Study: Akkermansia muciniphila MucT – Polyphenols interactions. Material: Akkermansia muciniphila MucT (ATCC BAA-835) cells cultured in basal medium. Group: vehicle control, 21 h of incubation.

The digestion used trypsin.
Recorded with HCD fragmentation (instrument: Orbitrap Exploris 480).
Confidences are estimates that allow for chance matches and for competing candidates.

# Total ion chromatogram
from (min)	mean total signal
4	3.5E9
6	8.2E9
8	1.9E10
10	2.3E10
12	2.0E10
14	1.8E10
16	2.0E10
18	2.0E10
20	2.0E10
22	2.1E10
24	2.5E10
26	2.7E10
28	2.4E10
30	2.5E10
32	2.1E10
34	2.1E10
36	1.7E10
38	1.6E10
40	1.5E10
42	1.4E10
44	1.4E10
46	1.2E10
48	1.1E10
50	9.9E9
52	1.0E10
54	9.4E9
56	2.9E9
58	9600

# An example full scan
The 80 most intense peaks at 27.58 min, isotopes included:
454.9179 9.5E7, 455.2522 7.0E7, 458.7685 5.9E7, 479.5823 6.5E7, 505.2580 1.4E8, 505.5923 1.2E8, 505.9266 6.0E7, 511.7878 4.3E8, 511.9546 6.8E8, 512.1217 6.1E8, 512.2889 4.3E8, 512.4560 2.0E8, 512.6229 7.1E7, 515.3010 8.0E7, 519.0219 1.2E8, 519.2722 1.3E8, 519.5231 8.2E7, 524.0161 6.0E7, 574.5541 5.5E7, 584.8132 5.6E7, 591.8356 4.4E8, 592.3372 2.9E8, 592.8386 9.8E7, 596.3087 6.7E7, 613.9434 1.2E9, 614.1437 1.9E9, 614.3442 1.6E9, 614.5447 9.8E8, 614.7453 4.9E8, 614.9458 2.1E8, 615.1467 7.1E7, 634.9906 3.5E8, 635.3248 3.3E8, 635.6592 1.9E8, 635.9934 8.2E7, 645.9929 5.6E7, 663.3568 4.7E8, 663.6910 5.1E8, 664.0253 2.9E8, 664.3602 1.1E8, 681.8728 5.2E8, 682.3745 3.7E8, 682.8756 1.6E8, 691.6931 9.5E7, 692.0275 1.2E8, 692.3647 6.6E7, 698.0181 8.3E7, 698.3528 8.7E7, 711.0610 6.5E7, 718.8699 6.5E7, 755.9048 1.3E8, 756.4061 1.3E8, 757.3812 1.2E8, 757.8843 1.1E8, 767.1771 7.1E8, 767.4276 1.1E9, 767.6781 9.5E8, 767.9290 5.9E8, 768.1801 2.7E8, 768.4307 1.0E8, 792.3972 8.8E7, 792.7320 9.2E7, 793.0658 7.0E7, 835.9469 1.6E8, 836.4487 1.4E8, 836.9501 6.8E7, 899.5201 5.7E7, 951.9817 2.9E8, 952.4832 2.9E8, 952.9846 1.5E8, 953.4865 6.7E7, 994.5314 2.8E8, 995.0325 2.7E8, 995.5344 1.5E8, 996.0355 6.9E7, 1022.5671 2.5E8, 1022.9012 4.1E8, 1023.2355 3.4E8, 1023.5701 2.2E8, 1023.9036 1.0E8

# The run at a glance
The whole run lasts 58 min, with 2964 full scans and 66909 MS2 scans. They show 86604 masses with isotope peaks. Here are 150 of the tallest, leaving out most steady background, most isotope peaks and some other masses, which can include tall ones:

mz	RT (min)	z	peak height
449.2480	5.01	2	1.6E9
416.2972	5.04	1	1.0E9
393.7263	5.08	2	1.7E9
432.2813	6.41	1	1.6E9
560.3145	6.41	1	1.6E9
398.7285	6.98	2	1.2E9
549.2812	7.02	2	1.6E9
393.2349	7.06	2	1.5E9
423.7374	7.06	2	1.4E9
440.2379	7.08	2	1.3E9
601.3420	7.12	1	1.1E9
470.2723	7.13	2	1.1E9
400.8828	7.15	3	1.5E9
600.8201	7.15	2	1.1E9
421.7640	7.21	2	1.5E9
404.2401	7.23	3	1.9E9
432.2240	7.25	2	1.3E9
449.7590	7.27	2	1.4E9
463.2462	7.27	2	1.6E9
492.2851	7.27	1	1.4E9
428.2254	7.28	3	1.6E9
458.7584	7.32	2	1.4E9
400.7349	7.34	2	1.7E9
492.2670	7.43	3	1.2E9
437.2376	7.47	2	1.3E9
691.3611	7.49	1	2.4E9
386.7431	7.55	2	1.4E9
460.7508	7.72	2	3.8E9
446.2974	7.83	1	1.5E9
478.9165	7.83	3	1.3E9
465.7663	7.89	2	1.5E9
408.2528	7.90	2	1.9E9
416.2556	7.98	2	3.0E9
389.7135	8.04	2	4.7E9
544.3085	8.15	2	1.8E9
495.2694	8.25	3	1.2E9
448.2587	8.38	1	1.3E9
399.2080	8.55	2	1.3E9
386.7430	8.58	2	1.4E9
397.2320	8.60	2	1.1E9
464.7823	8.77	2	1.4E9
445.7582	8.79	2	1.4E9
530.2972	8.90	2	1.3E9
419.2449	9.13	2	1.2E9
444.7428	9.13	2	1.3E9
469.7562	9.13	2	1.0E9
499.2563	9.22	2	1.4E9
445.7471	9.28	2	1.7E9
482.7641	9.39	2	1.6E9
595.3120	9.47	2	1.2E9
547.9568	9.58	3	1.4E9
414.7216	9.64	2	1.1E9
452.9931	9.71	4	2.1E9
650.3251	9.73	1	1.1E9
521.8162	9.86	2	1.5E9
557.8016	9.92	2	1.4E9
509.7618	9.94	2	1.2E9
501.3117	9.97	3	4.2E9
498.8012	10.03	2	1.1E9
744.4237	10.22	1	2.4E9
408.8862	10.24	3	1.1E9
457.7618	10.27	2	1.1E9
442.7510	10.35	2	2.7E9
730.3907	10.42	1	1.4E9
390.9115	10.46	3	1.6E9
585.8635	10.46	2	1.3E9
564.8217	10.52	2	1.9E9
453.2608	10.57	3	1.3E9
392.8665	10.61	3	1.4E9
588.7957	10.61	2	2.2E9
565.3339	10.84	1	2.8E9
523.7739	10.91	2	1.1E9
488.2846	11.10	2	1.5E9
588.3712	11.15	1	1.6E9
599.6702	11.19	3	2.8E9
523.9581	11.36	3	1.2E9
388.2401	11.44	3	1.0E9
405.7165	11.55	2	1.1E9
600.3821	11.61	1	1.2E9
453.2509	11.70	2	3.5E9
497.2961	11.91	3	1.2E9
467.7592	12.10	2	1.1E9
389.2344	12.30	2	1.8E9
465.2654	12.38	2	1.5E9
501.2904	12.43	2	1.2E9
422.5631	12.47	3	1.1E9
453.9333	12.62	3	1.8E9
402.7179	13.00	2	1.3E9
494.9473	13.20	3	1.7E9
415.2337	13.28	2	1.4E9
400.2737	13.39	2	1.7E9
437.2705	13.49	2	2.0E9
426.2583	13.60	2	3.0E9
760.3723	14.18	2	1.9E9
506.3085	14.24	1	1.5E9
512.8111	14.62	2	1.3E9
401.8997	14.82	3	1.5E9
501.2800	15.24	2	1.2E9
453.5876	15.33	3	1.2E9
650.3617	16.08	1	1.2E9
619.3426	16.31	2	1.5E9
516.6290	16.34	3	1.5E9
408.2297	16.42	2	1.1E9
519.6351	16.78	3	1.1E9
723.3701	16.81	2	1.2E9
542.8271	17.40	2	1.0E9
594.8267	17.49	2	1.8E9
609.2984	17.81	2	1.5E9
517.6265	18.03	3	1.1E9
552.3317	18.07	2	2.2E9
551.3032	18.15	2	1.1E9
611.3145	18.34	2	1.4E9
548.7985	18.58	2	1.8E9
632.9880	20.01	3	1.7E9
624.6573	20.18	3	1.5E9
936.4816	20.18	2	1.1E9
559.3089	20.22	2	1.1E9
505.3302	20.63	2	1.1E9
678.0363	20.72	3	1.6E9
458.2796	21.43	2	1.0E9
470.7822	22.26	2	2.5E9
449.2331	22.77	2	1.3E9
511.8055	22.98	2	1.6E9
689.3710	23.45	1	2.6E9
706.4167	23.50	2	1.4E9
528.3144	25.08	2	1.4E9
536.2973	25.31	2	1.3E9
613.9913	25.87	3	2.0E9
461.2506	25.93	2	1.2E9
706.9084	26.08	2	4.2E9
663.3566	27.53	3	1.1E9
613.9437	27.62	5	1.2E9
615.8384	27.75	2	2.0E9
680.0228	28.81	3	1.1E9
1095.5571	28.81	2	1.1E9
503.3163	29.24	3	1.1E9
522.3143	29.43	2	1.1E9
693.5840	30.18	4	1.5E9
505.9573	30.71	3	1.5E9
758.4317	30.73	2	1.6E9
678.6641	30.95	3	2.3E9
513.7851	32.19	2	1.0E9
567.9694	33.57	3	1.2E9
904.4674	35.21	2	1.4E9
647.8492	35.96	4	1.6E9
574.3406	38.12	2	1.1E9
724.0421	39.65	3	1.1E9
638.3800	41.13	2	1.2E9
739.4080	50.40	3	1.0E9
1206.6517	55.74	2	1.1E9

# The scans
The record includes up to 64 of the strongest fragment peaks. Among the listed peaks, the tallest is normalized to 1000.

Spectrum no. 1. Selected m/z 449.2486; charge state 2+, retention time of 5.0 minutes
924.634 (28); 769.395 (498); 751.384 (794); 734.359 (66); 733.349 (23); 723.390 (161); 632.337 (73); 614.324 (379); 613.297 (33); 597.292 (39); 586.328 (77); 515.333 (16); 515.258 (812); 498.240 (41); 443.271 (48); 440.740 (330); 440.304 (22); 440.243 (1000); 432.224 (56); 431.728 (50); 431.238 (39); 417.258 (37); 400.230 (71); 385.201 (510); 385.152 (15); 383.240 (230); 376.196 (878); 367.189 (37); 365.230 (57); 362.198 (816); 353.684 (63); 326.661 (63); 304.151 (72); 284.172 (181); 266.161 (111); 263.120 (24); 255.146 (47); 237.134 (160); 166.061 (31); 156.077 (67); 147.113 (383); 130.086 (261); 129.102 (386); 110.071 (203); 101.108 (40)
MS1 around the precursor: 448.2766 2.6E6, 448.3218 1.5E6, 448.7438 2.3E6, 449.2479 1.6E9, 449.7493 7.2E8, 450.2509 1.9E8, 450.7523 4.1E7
Plausible peptides: {"KRDDVHK": "99%"}
Protein: Small ribosomal subunit protein uS7 (rpsG, B2UMU3)
What each peak is:
| m/z | ion |
|---|---|
| 101.108 | a1 |
| 110.071 | immonium H |
| 129.102 | y1-H2O |
| 130.086 | y1-NH3 |
| 147.113 | y1 |
| 237.134 | int. VH |
| 266.161 | y2-H2O |
| 284.172 | y2 |
| 365.230 | y3-H2O |
| 367.189 | b6-H2O++ |
| 376.196 | b6++ |
| 383.240 | y3 |
| 385.201 | y6++ |
| 400.230 | b3 |
| 440.243 | p-H2O++ |
| 440.740 | p-NH3++ |
| 515.258 | b4 |
| 586.328 | a5 |
| 613.297 | y5 |
| 614.324 | b5 |
| 723.390 | a6 |
| 734.359 | b6-NH3 |
| 751.384 | b6 |
| 769.395 | y6 |

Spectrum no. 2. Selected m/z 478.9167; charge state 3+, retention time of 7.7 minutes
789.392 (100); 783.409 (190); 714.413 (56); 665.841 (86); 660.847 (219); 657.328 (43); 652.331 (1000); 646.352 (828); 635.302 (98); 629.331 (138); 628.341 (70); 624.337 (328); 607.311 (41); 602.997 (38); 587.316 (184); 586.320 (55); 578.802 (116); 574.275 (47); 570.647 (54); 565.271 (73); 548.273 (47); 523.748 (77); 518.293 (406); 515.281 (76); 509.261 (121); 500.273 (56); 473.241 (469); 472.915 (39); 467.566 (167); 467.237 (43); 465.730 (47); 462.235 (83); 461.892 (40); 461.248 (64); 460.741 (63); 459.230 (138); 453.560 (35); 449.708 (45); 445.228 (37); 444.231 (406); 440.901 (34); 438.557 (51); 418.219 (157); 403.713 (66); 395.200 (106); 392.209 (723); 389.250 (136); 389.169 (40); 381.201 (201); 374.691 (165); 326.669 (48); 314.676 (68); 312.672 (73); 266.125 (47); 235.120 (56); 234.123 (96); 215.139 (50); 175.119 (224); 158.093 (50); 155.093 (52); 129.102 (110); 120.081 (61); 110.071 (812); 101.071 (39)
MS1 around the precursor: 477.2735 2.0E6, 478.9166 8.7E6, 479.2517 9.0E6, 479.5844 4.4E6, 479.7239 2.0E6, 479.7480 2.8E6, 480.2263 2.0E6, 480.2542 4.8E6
Plausible peptides: {"NFRPHHQETIR": "99%"}
Protein: Ribosome hibernation promoting factor (Amuc_0999, B2UQU2)
What each peak is:
| m/z | ion |
|---|---|
| 101.071 | immonium Q |
| 110.071 | immonium H |
| 120.081 | immonium F |
| 158.093 | y1-NH3 |
| 175.119 | y1 |
| 215.139 | int. TI |
| 234.123 | a2 |
| 235.120 | int. PH |
| 266.125 | int. HQ |
| 314.676 | y5-H2O++ |
| 326.669 | b5++ |
| 389.250 | y3 |
| 392.209 | y6++ |
| 395.200 | b6++ |
| 418.219 | b3 |
| 440.901 | y10+++ |
| 459.230 | b7++ |
| 460.741 | y7++ |
| 472.915 | p-H2O+++ |
| 473.241 | p-NH3+++ |
| 509.261 | y8++ |
| 518.293 | y4 |
| 523.748 | b8++ |
| 565.271 | b9-H2O++ |
| 574.275 | b9++ |
| 578.802 | y9-NH3++ |
| 587.316 | y9++ |
| 624.337 | a5 |
| 628.341 | y5-H2O |
| 629.331 | y5-NH3 |
| 635.302 | b5-NH3 |
| 646.352 | y5 |
| 652.331 | b5 |
| 660.847 | y10++ |
| 783.409 | y6 |
| 789.392 | b6 |

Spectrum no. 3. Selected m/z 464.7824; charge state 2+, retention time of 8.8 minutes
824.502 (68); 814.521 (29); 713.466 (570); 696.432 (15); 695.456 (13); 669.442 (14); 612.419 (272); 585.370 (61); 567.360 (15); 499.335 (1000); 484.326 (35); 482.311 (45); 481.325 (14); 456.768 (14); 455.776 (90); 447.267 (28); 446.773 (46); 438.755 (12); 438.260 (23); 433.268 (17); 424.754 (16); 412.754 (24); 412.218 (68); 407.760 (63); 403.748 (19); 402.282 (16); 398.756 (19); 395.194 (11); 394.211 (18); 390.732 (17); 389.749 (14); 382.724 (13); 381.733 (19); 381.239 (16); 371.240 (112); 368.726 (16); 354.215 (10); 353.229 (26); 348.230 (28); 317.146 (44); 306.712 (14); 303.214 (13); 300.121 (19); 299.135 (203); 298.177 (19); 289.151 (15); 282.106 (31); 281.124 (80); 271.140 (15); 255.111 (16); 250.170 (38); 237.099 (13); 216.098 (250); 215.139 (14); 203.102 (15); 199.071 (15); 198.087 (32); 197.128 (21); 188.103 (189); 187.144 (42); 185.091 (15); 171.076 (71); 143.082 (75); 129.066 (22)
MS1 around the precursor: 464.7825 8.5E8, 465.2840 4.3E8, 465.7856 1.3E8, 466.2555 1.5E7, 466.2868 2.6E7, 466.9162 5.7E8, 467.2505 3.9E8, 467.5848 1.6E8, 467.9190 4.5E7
Plausible peptides: {"NTTIPVRK": "99%"}
Protein: Chaperone protein DnaK (dnaK, B2UKV6)
What each peak is:
| m/z | ion |
|---|---|
| 185.091 | int. TT-H2O |
| 187.144 | int. TI-CO |
| 188.103 | a2 |
| 197.128 | int. PV |
| 198.087 | b2-H2O |
| 199.071 | b2-NH3 |
| 203.102 | int. TT |
| 215.139 | int. TI |
| 216.098 | b2 |
| 250.170 | y4++ |
| 289.151 | a3 |
| 299.135 | b3-H2O |
| 300.121 | b3-NH3 |
| 303.214 | y2 |
| 306.712 | y5++ |
| 317.146 | b3 |
| 348.230 | y6-H2O++ |
| 353.229 | int. PVR |
| 382.724 | b7-H2O++ |
| 398.756 | y7-H2O++ |
| 402.282 | y3 |
| 407.760 | y7++ |
| 412.218 | b4-H2O |
| 455.776 | p-H2O++ |
| 481.325 | y4-H2O |
| 482.311 | y4-NH3 |
| 499.335 | y4 |
| 612.419 | y5 |
| 695.456 | y6-H2O |
| 713.466 | y6 |
| 814.521 | y7 |

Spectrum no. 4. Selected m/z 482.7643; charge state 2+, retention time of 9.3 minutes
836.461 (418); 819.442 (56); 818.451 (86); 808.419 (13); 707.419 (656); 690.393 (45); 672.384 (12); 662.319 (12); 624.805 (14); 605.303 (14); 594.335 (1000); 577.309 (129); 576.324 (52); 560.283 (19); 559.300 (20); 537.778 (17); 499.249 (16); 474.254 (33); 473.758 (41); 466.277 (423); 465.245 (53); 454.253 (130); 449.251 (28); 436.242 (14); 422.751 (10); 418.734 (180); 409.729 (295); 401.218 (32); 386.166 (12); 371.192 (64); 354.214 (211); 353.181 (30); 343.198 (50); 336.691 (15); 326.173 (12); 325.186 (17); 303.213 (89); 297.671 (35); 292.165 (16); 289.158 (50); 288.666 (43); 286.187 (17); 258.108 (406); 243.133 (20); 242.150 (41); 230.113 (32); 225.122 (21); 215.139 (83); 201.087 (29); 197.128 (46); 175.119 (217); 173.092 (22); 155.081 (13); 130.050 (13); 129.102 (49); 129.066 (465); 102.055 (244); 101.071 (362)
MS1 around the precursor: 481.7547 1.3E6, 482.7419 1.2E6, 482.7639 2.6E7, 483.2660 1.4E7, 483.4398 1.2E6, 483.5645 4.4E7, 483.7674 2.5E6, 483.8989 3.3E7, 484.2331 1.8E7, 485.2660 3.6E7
Plausible peptides: {"GAEIQYKR": "99%"}
Protein: Large ribosomal subunit protein bL34 (rpmH, B2URJ7)
What each peak is:
| m/z | ion |
|---|---|
| 101.071 | a2 |
| 102.055 | immonium E |
| 129.066 | b2 |
| 173.092 | int. AE-CO |
| 175.119 | y1 |
| 201.087 | int. AE |
| 215.139 | int. EI-CO |
| 225.122 | int. EI-H2O |
| 230.113 | a3 |
| 242.150 | int. IQ |
| 243.133 | int. EI |
| 258.108 | b3 |
| 286.187 | y2-NH3 |
| 289.158 | y4-NH3++ |
| 292.165 | int. YK |
| 297.671 | y4++ |
| 303.213 | y2 |
| 343.198 | a4 |
| 353.181 | b4-H2O |
| 354.214 | y5++ |
| 371.192 | b4 |
| 409.729 | y6-H2O++ |
| 418.734 | y6++ |
| 449.251 | y3-NH3 |
| 454.253 | y7++ |
| 466.277 | y3 |
| 473.758 | p-H2O++ |
| 474.254 | p-NH3++ |
| 499.249 | b5 |
| 576.324 | y4-H2O |
| 577.309 | y4-NH3 |
| 594.335 | y4 |
| 662.319 | b6 |
| 690.393 | y5-NH3 |
| 707.419 | y5 |
| 818.451 | y6-H2O |
| 819.442 | y6-NH3 |
| 836.461 | y6 |

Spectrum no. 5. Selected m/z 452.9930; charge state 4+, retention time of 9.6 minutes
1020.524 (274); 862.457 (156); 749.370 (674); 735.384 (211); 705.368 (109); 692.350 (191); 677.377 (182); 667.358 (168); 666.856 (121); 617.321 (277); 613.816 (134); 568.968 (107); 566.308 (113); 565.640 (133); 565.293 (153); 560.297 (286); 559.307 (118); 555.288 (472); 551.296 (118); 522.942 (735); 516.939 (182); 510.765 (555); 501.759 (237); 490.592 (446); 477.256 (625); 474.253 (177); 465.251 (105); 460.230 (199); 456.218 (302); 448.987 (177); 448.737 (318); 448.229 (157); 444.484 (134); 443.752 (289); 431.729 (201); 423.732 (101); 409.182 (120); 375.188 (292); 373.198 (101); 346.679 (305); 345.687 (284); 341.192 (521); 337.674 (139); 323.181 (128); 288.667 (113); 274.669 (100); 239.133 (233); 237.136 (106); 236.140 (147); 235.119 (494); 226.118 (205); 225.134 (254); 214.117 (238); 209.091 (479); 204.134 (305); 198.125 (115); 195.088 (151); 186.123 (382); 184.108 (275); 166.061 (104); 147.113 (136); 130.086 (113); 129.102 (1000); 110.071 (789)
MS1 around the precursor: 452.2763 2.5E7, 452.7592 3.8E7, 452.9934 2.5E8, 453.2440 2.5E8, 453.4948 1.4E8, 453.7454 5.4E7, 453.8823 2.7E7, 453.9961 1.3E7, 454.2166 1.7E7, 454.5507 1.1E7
Plausible peptides: {"NKPHVNVGTIGHVDHGK": "99%"}
Protein: Elongation factor Tu (tuf, B2UQY9)
What each peak is:
| m/z | ion |
|---|---|
| 110.071 | immonium H |
| 129.102 | y1-H2O |
| 130.086 | y1-NH3 |
| 147.113 | y1 |
| 186.123 | y2-H2O |
| 195.088 | int. GH |
| 204.134 | y2 |
| 214.117 | int. VN |
| 225.134 | b2-H2O |
| 226.118 | b2-NH3 |
| 235.119 | int. PH |
| 237.136 | int. HV |
| 239.133 | b4++ |
| 288.667 | b5++ |
| 323.181 | y3-H2O |
| 337.674 | y6-H2O++ |
| 341.192 | y3 |
| 345.687 | b6++ |
| 346.679 | y6++ |
| 375.188 | y7++ |
| 409.182 | int. GHVD |
| 423.732 | b8++ |
| 431.729 | y8++ |
| 448.229 | int. PHVN |
| 448.737 | p-NH3++++ |
| 448.987 | p-NH3++++ isotope |
| 456.218 | y4 |
| 460.230 | b4-NH3 |
| 465.251 | b9-H2O++ |
| 474.253 | b9++ |
| 477.256 | b4 |
| 490.592 | y14+++ |
| 501.759 | y10-H2O++ |
| 510.765 | y10++ |
| 522.942 | y15+++ |
| 551.296 | y11-H2O++ |
| 555.288 | y5 |
| 559.307 | b11++ |
| 560.297 | y11++ |
| 565.640 | y16+++ |
| 617.321 | y12++ |
| 666.856 | y13++ |
| 667.358 | y13++ isotope |
| 677.377 | b13++ |
| 692.350 | y6 |
| 735.384 | y14++ |
| 749.370 | y7 |
| 862.457 | y8 |
| 1020.524 | y10 |

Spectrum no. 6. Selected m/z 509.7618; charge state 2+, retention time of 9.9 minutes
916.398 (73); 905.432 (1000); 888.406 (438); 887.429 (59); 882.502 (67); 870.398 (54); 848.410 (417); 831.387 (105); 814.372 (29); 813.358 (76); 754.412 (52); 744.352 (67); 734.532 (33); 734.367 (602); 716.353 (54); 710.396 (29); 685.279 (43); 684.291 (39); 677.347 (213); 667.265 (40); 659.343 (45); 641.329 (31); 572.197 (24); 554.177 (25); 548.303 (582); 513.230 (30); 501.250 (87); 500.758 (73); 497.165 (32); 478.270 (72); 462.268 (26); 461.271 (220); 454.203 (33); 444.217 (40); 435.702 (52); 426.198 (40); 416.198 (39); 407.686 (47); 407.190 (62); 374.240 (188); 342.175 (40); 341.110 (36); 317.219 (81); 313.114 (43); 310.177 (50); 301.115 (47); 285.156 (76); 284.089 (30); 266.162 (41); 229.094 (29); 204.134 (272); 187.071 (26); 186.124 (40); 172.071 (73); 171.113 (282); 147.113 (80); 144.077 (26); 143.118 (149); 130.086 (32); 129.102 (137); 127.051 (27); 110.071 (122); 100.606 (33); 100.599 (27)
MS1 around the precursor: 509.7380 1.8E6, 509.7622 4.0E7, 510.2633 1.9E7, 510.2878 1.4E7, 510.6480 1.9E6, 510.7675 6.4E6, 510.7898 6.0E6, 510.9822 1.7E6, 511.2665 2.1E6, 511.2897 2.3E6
Plausible peptides: {"LGNGESSGLGK": "99%"}
Protein: Large ribosomal subunit protein uL15 (rplO, B2UQM8)
What each peak is:
| m/z | ion |
|---|---|
| 129.102 | y1-H2O |
| 130.086 | y1-NH3 |
| 143.118 | a2 |
| 144.077 | int. GN-CO |
| 147.113 | y1 |
| 171.113 | b2 |
| 172.071 | int. GN |
| 186.124 | y2-H2O |
| 187.071 | int. GE |
| 204.134 | y2 |
| 229.094 | int. GNG |
| 285.156 | b3 |
| 301.115 | int. NGE |
| 317.219 | y3 |
| 342.175 | b4 |
| 374.240 | y4 |
| 416.198 | y9-NH3++ |
| 444.217 | y10-H2O++ |
| 461.271 | y5 |
| 500.758 | p-H2O++ |
| 501.250 | p-NH3++ |
| 548.303 | y6 |
| 677.347 | y7 |
| 684.291 | b8-H2O |
| 685.279 | b8-NH3 |
| 716.353 | y8-H2O |
| 734.367 | y8 |
| 831.387 | y9-NH3 |
| 848.410 | y9 |
| 887.429 | y10-H2O |
| 888.406 | y10-NH3 |
| 905.432 | y10 |
Another precursor seems to contribute: HKLYPAYK (2+), giving b2 266.162, y2 310.177, y5 641.329, b6 710.396, y6 754.412, y7 882.502

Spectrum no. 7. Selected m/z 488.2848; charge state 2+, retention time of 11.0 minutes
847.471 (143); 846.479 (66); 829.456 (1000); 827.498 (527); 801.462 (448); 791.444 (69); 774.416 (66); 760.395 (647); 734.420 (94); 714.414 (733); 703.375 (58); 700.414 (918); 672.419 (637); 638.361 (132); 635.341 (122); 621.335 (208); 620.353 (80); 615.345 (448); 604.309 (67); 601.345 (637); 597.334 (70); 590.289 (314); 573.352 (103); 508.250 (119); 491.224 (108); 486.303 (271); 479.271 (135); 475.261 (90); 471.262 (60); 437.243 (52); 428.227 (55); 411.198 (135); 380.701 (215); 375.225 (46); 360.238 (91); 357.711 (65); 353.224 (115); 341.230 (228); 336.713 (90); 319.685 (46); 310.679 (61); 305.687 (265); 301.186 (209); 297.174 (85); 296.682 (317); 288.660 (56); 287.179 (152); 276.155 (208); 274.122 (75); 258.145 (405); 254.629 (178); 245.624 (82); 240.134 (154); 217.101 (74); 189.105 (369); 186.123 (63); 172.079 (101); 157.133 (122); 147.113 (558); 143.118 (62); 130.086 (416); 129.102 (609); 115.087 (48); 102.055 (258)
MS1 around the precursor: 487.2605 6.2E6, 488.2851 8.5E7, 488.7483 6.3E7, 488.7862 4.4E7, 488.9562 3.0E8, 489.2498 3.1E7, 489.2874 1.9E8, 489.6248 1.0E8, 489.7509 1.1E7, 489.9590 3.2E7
Plausible peptides: {"ALRPYVEK": "99%"}
Protein: Large ribosomal subunit protein bL17 (rplQ, B2UL54)
What each peak is:
| m/z | ion |
|---|---|
| 102.055 | immonium E |
| 129.102 | y1-H2O |
| 130.086 | y1-NH3 |
| 147.113 | y1 |
| 157.133 | a2 |
| 258.145 | y2-H2O |
| 276.155 | y2 |
| 341.230 | b3 |
| 375.225 | y3 |
| 573.352 | a5 |
| 601.345 | b5 |
| 635.341 | y5 |
| 672.419 | a6 |
| 700.414 | b6 |
| 774.416 | y6-NH3 |
| 791.444 | y6 |
| 801.462 | a7 |
| 829.456 | b7 |
Another precursor seems to contribute: CIGIDDKGR (2+), giving b2 217.101, b3 274.122, y3 360.238, y4 475.261, y5 590.289, y6 703.375, y7 760.395

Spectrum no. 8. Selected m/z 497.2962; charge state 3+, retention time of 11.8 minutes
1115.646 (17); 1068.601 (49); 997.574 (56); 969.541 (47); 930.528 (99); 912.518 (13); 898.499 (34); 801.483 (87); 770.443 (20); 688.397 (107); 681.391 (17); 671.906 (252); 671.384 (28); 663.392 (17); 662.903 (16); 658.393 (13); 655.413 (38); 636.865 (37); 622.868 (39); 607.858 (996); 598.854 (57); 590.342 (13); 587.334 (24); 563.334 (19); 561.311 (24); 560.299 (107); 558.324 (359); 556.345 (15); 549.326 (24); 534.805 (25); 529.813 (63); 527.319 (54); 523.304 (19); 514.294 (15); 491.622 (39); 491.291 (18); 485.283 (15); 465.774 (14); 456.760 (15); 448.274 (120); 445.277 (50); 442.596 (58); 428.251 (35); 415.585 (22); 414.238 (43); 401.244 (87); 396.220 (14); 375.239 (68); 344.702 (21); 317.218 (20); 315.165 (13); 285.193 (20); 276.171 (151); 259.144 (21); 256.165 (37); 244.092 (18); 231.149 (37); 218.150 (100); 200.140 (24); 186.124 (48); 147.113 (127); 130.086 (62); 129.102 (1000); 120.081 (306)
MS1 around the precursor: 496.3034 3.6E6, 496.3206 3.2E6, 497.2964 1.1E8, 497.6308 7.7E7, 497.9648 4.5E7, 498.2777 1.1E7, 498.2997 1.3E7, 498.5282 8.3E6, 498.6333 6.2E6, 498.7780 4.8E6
Plausible peptides: {"FKVGKELKDQVAK": "99%"}
Protein: Histone family protein DNA-binding protein (Amuc_0281, B2UMR7)
What each peak is:
| m/z | ion |
|---|---|
| 120.081 | immonium F |
| 129.102 | y1-H2O |
| 130.086 | y1-NH3 |
| 147.113 | y1 |
| 186.124 | int. GK |
| 200.140 | y2-H2O |
| 218.150 | y2 |
| 244.092 | int. DQ |
| 259.144 | b2-NH3 |
| 276.171 | b2 |
| 285.193 | int. KVG |
| 315.165 | int. GKE |
| 317.218 | y3 |
| 344.702 | y6++ |
| 375.239 | b3 |
| 401.244 | y7++ |
| 428.251 | y4-NH3 |
| 445.277 | y4 |
| 448.274 | y12+++ |
| 456.760 | y8-H2O++ |
| 491.291 | p-H2O+++ |
| 491.622 | p-NH3+++ |
| 523.304 | b9++ |
| 529.813 | y9++ |
| 558.324 | y10++ |
| 560.299 | y5 |
| 587.334 | b10++ |
| 598.854 | y11-H2O++ |
| 607.858 | y11++ |
| 636.865 | b11++ |
| 662.903 | y12-H2O++ |
| 671.384 | b6-H2O |
| 671.906 | y12++ |
| 688.397 | y6 |
| 801.483 | y7 |
| 912.518 | y8-H2O |
| 930.528 | y8 |
| 1115.646 | y10 |

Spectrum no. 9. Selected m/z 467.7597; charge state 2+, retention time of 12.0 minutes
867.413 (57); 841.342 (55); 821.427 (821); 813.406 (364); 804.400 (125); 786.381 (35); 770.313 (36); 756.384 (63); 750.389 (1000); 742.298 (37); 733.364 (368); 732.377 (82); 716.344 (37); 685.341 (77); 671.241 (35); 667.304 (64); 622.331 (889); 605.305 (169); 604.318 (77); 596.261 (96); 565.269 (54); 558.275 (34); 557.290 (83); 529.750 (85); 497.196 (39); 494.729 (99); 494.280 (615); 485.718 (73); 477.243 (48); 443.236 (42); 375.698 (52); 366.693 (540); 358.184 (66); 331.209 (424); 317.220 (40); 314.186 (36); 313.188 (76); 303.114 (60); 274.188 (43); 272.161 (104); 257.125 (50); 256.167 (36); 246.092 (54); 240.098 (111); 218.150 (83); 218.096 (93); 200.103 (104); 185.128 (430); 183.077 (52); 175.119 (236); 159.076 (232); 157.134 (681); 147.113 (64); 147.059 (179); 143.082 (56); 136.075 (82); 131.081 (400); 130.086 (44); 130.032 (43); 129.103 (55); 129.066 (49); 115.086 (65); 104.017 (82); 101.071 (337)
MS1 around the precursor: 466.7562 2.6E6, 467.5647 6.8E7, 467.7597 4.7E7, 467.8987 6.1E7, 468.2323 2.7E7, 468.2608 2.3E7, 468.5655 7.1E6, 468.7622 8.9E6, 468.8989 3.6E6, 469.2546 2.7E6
Plausible peptides: {"LAQQYGVR": "99%"}
Protein: Thioredoxin domain (Amuc_0147, B2ULU7)
What each peak is:
| m/z | ion |
|---|---|
| 101.071 | immonium Q |
| 136.075 | immonium Y |
| 157.134 | a2 |
| 175.119 | y1 |
| 185.128 | b2 |
| 200.103 | int. AQ |
| 257.125 | int. QQ |
| 274.188 | y2 |
| 313.188 | b3 |
| 314.186 | y3-NH3 |
| 331.209 | y3 |
| 375.698 | y6++ |
| 477.243 | y4-NH3 |
| 605.305 | y5-NH3 |
| 622.331 | y5 |
| 733.364 | y6-NH3 |
| 750.389 | y6 |
| 804.400 | y7-NH3 |
| 821.427 | y7 |

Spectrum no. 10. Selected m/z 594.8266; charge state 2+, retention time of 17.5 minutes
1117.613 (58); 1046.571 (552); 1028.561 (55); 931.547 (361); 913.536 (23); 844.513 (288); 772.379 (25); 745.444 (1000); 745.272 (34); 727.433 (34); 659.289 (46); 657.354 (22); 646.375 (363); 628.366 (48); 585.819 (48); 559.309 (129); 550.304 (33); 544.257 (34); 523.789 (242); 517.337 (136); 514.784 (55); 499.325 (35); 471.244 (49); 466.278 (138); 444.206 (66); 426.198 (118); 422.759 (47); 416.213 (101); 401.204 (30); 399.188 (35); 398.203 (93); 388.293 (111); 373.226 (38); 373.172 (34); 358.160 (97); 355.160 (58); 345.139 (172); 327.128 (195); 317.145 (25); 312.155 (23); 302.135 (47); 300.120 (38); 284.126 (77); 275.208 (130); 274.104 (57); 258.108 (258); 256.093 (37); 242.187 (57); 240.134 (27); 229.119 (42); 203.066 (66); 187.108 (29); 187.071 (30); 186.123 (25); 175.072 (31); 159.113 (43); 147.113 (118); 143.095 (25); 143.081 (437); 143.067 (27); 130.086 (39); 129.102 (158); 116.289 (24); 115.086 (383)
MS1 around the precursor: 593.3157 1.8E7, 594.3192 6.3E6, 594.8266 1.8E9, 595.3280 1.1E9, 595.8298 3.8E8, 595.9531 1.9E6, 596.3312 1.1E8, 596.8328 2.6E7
Plausible peptides: {"AADSVVEELKK": "99%"}
Protein: Chaperonin GroEL (groEL, B2UKV8)
What each peak is:
| m/z | ion |
|---|---|
| 115.086 | a2 |
| 129.102 | y1-H2O |
| 130.086 | y1-NH3 |
| 143.081 | b2 |
| 147.113 | y1 |
| 159.113 | int. SV-CO |
| 175.072 | int. DS-CO |
| 187.071 | int. AD |
| 187.108 | int. SV |
| 203.066 | int. DS |
| 229.119 | int. VE |
| 242.187 | int. LK |
| 256.093 | int. ADS-H2O |
| 258.108 | b3 |
| 274.104 | int. ADS |
| 275.208 | y2 |
| 284.126 | int. DSV-H2O |
| 302.135 | int. DSV |
| 317.145 | a4 |
| 327.128 | b4-H2O |
| 345.139 | b4 |
| 358.160 | int. VEE |
| 373.172 | int. ADSV |
| 373.226 | y6++ |
| 388.293 | y3 |
| 401.204 | int. DSVV |
| 416.213 | a5 |
| 422.759 | y7++ |
| 426.198 | b5-H2O |
| 444.206 | b5 |
| 466.278 | y8++ |
| 471.244 | int. VEEL |
| 499.325 | y4-H2O |
| 514.784 | y9-H2O++ |
| 517.337 | y4 |
| 523.789 | y9++ |
| 550.304 | y10-H2O++ |
| 559.309 | y10++ |
| 585.819 | p-H2O++ |
| 628.366 | y5-H2O |
| 646.375 | y5 |
| 727.433 | y6-H2O |
| 745.444 | y6 |
| 844.513 | y7 |
| 913.536 | y8-H2O |
| 931.547 | y8 |
| 1028.561 | y9-H2O |
| 1046.571 | y9 |
| 1117.613 | y10 |

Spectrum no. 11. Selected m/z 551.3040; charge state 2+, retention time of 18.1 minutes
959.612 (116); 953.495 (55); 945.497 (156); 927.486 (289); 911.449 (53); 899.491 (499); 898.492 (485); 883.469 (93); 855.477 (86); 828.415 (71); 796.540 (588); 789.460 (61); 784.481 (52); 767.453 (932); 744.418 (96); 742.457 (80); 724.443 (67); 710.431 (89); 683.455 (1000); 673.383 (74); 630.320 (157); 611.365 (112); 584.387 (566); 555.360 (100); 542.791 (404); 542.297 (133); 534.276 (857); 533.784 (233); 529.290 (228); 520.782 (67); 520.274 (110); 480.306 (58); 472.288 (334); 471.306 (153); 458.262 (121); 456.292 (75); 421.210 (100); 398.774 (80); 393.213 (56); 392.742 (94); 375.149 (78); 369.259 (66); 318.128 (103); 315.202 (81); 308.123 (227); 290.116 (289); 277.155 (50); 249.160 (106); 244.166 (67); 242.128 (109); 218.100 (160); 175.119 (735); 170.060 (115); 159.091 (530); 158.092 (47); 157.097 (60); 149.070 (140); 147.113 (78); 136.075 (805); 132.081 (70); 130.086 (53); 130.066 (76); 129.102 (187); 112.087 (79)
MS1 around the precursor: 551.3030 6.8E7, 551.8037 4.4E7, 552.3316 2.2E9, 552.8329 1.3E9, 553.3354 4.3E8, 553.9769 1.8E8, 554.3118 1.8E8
Plausible peptides: {"WMGVRPTVR": "99%"}
Protein: Large ribosomal subunit protein uL2 (rplB, B2UMT7)
What each peak is:
| m/z | ion |
|---|---|
| 112.087 | immonium R-NH3 |
| 158.092 | y1-NH3 |
| 159.091 | immonium W |
| 175.119 | y1 |
| 318.128 | b2 |
| 375.149 | b3 |
| 392.742 | y7++ |
| 458.262 | y8++ |
| 472.288 | y4 |
| 542.297 | p-H2O++ |
| 542.791 | p-NH3++ |
| 611.365 | y5-NH3 |
| 630.320 | b5 |
| 710.431 | y6-NH3 |
| 767.453 | y7-NH3 |
| 784.481 | y7 |
| 828.415 | b7 |
| 898.492 | y8-NH3 |
| 899.491 | a8 |
| 927.486 | b8 |

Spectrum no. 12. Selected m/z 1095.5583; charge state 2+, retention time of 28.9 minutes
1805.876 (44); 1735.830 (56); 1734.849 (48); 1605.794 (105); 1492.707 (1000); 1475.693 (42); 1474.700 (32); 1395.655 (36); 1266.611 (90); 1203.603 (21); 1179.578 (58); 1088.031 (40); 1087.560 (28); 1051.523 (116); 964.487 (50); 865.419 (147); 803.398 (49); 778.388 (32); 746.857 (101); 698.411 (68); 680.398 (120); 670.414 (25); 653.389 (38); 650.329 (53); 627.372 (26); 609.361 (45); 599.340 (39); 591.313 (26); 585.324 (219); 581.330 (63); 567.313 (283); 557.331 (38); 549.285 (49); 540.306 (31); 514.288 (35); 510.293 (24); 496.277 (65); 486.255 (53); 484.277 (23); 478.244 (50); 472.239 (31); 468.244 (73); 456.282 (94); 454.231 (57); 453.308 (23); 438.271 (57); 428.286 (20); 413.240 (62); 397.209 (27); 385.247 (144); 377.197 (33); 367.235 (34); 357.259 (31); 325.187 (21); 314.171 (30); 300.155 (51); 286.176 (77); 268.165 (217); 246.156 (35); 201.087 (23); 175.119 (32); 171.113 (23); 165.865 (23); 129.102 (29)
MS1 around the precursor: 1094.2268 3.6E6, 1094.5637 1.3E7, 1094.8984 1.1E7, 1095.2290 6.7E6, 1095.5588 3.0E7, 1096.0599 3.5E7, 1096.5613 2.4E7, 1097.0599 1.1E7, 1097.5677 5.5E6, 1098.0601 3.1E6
Plausible peptides: {"ATIVAELPESQSVSQTATMAR": "99%"}
Protein: Ice-binding protein C-terminal domain-containing protein (Amuc_0789, B2UQ88)
What each peak is:
| m/z | ion |
|---|---|
| 171.113 | int. VA |
| 175.119 | y1 |
| 201.087 | int. AE |
| 246.156 | y2 |
| 268.165 | b3-H2O |
| 286.176 | b3 |
| 300.155 | int. VAE |
| 314.171 | int. AEL |
| 367.235 | b4-H2O |
| 377.197 | y3 |
| 385.247 | b4 |
| 413.240 | int. IVAE |
| 428.286 | a5 |
| 438.271 | b5-H2O |
| 456.282 | b5 |
| 478.244 | y4 |
| 549.285 | y5 |
| 557.331 | a6 |
| 567.313 | b6-H2O |
| 585.324 | b6 |
| 650.329 | y6 |
| 670.414 | a7 |
| 680.398 | b7-H2O |
| 698.411 | b7 |
| 746.857 | y14++ |
| 778.388 | y7 |
| 803.398 | y15++ |
| 865.419 | y8 |
| 964.487 | y9 |
| 1051.523 | y10 |
| 1179.578 | y11 |
| 1266.611 | y12 |
| 1395.655 | y13 |
| 1474.700 | y14-H2O |
| 1475.693 | y14-NH3 |
| 1492.707 | y14 |
| 1605.794 | y15 |
| 1734.849 | y16 |
| 1805.876 | y17 |

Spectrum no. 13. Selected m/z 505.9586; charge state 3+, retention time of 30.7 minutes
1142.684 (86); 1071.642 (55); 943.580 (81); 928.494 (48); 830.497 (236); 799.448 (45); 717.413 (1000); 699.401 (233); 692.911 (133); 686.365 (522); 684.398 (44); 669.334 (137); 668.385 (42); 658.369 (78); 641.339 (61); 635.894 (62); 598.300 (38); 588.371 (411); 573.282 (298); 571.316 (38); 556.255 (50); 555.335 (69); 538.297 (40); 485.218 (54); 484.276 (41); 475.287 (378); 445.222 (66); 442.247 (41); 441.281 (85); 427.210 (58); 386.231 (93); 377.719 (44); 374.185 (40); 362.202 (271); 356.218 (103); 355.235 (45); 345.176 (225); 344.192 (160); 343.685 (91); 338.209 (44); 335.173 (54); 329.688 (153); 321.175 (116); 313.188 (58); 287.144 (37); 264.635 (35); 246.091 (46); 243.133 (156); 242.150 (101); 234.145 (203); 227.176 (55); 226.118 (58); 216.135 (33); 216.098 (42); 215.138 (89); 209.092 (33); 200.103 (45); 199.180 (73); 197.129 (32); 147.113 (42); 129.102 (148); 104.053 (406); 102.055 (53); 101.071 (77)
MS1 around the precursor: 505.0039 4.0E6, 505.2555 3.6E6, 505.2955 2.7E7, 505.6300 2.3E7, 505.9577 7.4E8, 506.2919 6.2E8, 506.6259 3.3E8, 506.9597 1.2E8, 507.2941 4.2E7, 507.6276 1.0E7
Plausible peptides: {"MNKAQLIELIQSK": "99%"}
Protein: Histone family protein DNA-binding protein (Amuc_1896, B2UNJ4)
What each peak is:
| m/z | ion |
|---|---|
| 101.071 | immonium Q |
| 102.055 | immonium E |
| 104.053 | immonium M |
| 129.102 | y1-H2O |
| 147.113 | y1 |
| 199.180 | int. LI-CO |
| 200.103 | int. AQ |
| 215.138 | int. IE-CO |
| 216.098 | int. QS |
| 216.135 | y2-H2O |
| 227.176 | int. LI |
| 234.145 | y2 |
| 242.150 | int. QL |
| 243.133 | int. IE |
| 246.091 | b2 |
| 287.144 | b5++ |
| 313.188 | int. AQL |
| 335.173 | b6-NH3++ |
| 338.209 | int. LIE-H2O |
| 343.685 | b6++ |
| 344.192 | y3-H2O |
| 345.176 | y3-NH3 |
| 355.235 | int. QLI |
| 356.218 | int. LIE |
| 362.202 | y3 |
| 374.185 | b3 |
| 427.210 | b4-H2O |
| 441.281 | int. KAQL |
| 445.222 | b4 |
| 475.287 | y4 |
| 484.276 | int. QLIE |
| 556.255 | b5-NH3 |
| 573.282 | b5 |
| 588.371 | y5 |
| 635.894 | y11++ |
| 658.369 | a6 |
| 669.334 | b6-NH3 |
| 684.398 | y12-NH3++ |
| 686.365 | b6 |
| 692.911 | y12++ |
| 699.401 | y6-H2O |
| 717.413 | y6 |
| 799.448 | b7 |
| 830.497 | y7 |
| 928.494 | b8 |
| 943.580 | y8 |
| 1071.642 | y9 |
| 1142.684 | y10 |

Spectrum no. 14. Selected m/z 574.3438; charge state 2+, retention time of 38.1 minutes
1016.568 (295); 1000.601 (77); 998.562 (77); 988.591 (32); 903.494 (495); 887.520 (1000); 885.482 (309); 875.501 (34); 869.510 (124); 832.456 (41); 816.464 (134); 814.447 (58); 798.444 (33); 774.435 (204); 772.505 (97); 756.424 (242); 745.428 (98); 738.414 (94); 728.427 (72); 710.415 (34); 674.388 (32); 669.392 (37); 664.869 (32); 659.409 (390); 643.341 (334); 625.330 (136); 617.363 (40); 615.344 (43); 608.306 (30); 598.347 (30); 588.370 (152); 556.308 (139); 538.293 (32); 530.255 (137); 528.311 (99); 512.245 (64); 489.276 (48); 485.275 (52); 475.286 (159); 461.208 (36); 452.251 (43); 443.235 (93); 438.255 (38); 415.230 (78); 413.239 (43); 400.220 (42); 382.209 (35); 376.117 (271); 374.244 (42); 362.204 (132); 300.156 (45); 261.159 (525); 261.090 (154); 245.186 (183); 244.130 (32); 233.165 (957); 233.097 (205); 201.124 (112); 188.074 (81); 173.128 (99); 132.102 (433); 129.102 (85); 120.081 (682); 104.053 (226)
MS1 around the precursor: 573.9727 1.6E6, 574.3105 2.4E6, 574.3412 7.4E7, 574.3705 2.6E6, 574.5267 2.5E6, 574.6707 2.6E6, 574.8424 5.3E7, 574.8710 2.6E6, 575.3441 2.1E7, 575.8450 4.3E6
Plausible peptides: {"FLLDKGAASLL": "90%"}
Protein: Glucosamine-6-phosphate deaminase (nagB, B2UN29)
What each peak is:
| m/z | ion |
|---|---|
| 120.081 | immonium F |
| 132.102 | y1 |
| 173.128 | int. SL-CO |
| 201.124 | int. SL |
| 233.165 | a2 |
| 244.130 | int. DK |
| 245.186 | y2 |
| 261.159 | b2 |
| 374.244 | b3 |
| 400.220 | b8-NH3++ |
| 452.251 | b9++ |
| 489.276 | b4 |
| 617.363 | b5 |
| 659.409 | y7 |
| 674.388 | b6 |
| 745.428 | b7 |
| 756.424 | y8-H2O |
| 774.435 | y8 |
| 798.444 | b8-H2O |
| 816.464 | b8 |
| 869.510 | y9-H2O |
| 875.501 | a9 |
| 885.482 | b9-H2O |
| 887.520 | y9 |
| 903.494 | b9 |
| 998.562 | b10-H2O |
| 1000.601 | y10 |
| 1016.568 | b10 |

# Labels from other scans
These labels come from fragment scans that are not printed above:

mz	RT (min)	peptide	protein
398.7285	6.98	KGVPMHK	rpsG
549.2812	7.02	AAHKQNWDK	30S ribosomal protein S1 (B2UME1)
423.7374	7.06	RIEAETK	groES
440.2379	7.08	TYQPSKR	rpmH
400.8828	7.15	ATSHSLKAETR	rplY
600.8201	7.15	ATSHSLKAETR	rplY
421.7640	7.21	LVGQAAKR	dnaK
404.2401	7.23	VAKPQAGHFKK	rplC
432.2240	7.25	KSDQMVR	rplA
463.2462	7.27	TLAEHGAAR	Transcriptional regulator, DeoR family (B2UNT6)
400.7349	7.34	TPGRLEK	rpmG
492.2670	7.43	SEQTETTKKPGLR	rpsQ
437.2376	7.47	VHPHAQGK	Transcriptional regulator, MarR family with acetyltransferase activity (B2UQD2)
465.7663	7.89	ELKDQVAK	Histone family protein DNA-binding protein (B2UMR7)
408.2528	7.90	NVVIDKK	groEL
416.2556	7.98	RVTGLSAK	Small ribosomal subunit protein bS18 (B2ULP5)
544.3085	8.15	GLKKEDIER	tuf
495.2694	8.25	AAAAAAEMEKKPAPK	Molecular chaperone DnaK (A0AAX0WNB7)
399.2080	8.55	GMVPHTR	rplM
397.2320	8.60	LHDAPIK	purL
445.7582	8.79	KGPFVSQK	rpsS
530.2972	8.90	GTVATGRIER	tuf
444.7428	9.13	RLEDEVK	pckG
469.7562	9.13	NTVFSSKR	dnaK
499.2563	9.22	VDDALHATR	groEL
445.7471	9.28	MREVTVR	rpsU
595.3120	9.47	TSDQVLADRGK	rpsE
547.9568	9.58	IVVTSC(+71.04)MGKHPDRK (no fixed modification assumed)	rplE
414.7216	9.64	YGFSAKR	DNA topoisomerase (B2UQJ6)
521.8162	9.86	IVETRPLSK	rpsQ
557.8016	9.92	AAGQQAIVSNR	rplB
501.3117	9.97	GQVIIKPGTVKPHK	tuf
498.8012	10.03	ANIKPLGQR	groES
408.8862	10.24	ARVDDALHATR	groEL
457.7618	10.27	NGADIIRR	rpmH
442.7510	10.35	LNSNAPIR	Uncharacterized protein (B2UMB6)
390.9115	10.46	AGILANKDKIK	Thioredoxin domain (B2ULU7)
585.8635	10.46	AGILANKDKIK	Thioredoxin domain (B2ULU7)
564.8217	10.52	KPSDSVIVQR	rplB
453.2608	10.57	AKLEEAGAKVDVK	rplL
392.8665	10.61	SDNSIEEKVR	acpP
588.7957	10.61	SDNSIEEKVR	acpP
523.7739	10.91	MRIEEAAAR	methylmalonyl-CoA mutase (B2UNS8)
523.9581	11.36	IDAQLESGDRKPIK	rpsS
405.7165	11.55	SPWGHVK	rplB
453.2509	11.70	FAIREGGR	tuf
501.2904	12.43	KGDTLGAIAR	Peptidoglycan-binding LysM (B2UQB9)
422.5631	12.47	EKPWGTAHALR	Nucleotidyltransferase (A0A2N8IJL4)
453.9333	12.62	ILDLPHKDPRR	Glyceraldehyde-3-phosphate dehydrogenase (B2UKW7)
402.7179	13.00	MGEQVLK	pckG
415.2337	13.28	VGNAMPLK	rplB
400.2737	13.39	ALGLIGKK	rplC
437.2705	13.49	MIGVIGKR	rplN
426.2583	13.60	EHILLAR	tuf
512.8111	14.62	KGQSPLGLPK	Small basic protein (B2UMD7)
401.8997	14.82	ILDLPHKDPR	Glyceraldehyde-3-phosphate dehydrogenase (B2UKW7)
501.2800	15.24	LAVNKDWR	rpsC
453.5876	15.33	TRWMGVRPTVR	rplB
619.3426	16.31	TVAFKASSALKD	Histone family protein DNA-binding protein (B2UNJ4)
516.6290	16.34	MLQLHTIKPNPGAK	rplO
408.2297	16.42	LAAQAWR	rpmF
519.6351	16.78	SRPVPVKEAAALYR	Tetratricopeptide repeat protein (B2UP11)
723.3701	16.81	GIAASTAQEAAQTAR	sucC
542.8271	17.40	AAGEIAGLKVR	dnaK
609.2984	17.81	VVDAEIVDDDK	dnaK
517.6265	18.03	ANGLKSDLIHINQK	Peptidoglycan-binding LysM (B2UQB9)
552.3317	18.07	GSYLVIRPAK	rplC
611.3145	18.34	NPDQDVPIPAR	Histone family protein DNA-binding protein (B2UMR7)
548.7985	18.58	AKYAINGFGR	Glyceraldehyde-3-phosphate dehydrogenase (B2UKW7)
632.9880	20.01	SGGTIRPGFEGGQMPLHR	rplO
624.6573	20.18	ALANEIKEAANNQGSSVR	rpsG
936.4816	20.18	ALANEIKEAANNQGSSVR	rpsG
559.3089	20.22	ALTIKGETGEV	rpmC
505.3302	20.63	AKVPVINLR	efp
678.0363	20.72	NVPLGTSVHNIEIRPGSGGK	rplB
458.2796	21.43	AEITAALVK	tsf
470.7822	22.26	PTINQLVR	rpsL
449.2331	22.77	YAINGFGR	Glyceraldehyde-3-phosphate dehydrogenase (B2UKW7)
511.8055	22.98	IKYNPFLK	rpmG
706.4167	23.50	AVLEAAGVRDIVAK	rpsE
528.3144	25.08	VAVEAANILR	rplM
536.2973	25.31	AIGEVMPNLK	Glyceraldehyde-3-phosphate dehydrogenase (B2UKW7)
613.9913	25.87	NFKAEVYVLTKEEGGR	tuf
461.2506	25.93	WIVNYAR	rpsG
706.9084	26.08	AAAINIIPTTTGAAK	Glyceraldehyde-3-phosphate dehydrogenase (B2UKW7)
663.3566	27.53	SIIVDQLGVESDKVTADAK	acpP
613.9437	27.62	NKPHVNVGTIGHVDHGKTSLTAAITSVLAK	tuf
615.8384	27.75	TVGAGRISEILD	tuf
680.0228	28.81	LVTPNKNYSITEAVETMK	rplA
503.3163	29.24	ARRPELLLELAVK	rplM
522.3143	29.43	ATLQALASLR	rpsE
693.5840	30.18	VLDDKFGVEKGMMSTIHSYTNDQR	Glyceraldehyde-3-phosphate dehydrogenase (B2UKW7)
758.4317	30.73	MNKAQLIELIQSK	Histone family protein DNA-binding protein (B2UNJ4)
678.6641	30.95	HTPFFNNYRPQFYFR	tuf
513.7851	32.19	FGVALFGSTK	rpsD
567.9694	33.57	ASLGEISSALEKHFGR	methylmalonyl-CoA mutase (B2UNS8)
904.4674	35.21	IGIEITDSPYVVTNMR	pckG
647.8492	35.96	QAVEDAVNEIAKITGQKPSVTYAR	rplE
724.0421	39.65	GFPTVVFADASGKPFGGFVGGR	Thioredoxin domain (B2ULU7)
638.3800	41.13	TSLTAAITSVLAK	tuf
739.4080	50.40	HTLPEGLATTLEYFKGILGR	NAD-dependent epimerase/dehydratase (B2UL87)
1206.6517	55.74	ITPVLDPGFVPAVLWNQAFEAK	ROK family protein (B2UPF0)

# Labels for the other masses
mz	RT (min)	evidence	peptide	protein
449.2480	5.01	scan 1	KRDDVHK	rpsG
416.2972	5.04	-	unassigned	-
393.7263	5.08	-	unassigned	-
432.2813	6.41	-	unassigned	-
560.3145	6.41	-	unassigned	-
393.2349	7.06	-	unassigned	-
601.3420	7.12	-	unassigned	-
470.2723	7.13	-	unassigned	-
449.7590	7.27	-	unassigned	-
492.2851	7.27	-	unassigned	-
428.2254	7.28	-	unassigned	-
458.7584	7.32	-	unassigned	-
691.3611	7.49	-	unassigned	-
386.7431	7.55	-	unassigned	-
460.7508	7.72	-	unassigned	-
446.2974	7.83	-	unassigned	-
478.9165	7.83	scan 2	NFRPHHQETIR	Ribosome hibernation promoting factor (B2UQU2)
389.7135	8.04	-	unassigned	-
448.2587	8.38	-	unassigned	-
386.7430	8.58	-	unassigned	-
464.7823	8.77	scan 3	NTTIPVRK	dnaK
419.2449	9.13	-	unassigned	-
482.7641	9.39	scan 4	GAEIQYKR	rpmH
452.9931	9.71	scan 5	NKPHVNVGTIGHVDHGK	tuf
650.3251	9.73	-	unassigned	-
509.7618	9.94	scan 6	LGNGESSGLGK	rplO
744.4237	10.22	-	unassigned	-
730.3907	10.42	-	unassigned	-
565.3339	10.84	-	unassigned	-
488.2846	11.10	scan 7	ALRPYVEK	rplQ
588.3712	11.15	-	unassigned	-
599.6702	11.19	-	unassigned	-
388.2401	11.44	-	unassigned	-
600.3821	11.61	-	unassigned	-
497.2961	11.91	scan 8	FKVGKELKDQVAK	Histone family protein DNA-binding protein (B2UMR7)
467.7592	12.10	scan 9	LAQQYGVR	Thioredoxin domain (B2ULU7)
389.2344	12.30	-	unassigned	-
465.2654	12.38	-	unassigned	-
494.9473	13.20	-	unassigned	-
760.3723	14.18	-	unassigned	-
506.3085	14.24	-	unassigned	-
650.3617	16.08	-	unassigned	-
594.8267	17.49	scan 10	AADSVVEELKK	groEL
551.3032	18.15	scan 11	WMGVRPTVR	rplB
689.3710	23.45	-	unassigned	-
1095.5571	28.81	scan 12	ATIVAELPESQSVSQTATMAR	Ice-binding protein C-terminal domain-containing protein (B2UQ88)
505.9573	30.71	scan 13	MNKAQLIELIQSK	Histone family protein DNA-binding protein (B2UNJ4)
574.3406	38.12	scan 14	FLLDKGAASLL	nagB

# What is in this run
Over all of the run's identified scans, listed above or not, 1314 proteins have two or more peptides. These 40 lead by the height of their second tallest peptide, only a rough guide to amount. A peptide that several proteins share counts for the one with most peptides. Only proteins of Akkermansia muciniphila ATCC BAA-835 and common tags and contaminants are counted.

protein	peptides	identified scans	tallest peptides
Elongation factor Tu (tuf, B2UQY9)	80	354	4.2E9 3.5E9 3.0E9
Large ribosomal subunit protein uL3 (rplC, B2UMU0)	53	111	2.2E9 1.9E9 1.7E9
Chaperonin GroEL (groEL, B2UKV8)	107	377	1.9E9 1.8E9 1.5E9
Glyceraldehyde-3-phosphate dehydrogenase (Amuc_1417, B2UKW7)	53	158	4.2E9 1.8E9 1.8E9
Large ribosomal subunit protein uL2 (rplB, B2UMT7)	56	157	1.9E9 1.6E9 1.4E9
Large ribosomal subunit protein bL33 (rpmG, B2ULP6)	14	38	1.7E9 1.6E9 6.6E8
Chaperone protein DnaK (dnaK, B2UKV6)	66	165	1.5E9 1.5E9 1.4E9
Small ribosomal subunit protein uS7 (rpsG, B2UMU3)	45	101	1.6E9 1.5E9 1.2E9
Large ribosomal subunit protein uL15 (rplO, B2UQM8)	40	101	1.7E9 1.5E9 1.2E9
Histone family protein DNA-binding protein (Amuc_1896, B2UNJ4)	25	91	1.6E9 1.5E9 9.9E8
Large ribosomal subunit protein uL5 (rplE, B2UQM3)	43	105	1.6E9 1.4E9 1.0E9
Histone family protein DNA-binding protein (Amuc_0281, B2UMR7)	16	41	1.5E9 1.4E9 1.2E9
Phosphoenolpyruvate carboxykinase [GTP] (pckG, B2URF0)	82	234	1.4E9 1.3E9 1.3E9
Large ribosomal subunit protein uL13 (rplM, B2URH4)	37	104	1.4E9 1.3E9 1.1E9
Large ribosomal subunit protein bL34 (rpmH, B2URJ7)	9	12	1.6E9 1.3E9 1.1E9
Small ribosomal subunit protein uS5 (rpsE, A0A2N8I790)	57	128	1.4E9 1.2E9 1.1E9
Small ribosomal subunit protein uS17 (rpsQ, B2UMT0)	31	62	1.5E9 1.2E9 5.8E8
Small ribosomal subunit protein uS19 (rpsS, B2UMT6)	19	43	1.4E9 1.2E9 9.4E8
Thioredoxin domain (Amuc_0147, B2ULU7)	63	162	1.3E9 1.1E9 1.1E9
methylmalonyl-CoA mutase (Amuc_1983, B2UNS8)	70	158	1.2E9 1.1E9 1.0E9
Large ribosomal subunit protein uL1 (rplA, B2UQY5)	45	132	1.3E9 1.1E9 8.3E8
Peptidoglycan-binding LysM (Amuc_0821, B2UQB9)	11	24	1.2E9 1.1E9 5.4E8
Co-chaperonin GroES (groES, B2UKV7)	12	22	1.4E9 1.1E9 3.1E8
Acyl carrier protein (acpP, B2UQS2)	11	22	2.2E9 1.1E9 1.8E8
Tetratricopeptide repeat protein (Amuc_0543, B2UP11)	53	130	1.1E9 1.0E9 3.8E8
Small ribosomal subunit protein bS21 (rpsU, B2UNE2)	22	64	1.7E9 9.9E8 7.7E8
Large ribosomal subunit protein bL17 (rplQ, B2UL54)	30	72	1.5E9 9.7E8 6.5E8
Pyruvate flavodoxin/ferredoxin oxidoreductase domain protein (Amuc_0799, B2UQ98)	100	193	9.7E8 9.5E8 5.6E8
Small ribosomal subunit protein uS4 (rpsD, B2UNG3)	37	158	1.0E9 9.5E8 8.0E8
Uncharacterized protein (Amuc_1569, B2ULK3)	20	46	1.0E9 9.3E8 5.5E8
Small ribosomal subunit protein uS12 (rpsL, B2UMU4)	21	59	2.5E9 9.0E8 6.6E8
Transcriptional regulator, MarR family with acetyltransferase activity (Amuc_0834, B2UQD2)	70	149	1.3E9 8.9E8 8.9E8
Succinate--CoA ligase [ADP-forming] subunit beta (sucC, B2UMH5)	37	64	1.2E9 8.8E8 4.1E8
ROK family protein (Amuc_0590, B2UPF0)	73	180	1.1E9 8.7E8 6.7E8
Type II and III secretion system protein (Amuc_1098, B2UR39)	33	140	8.8E8 8.6E8 5.9E8
Small ribosomal subunit protein uS3 (rpsC, B2UMT3)	41	104	1.2E9 8.6E8 8.4E8
Glucosamine-6-phosphate deaminase (nagB, B2UN29)	27	72	1.1E9 8.6E8 4.6E8
Uncharacterized protein (Amuc_1656, B2UM31)	33	144	9.6E8 8.5E8 8.0E8
Uncharacterized protein (Amuc_0883, B2UQI1)	12	23	8.9E8 8.4E8 3.5E8
Large ribosomal subunit protein uL14 (rplN, B2UMS9)	16	47	2.0E9 8.1E8 2.1E8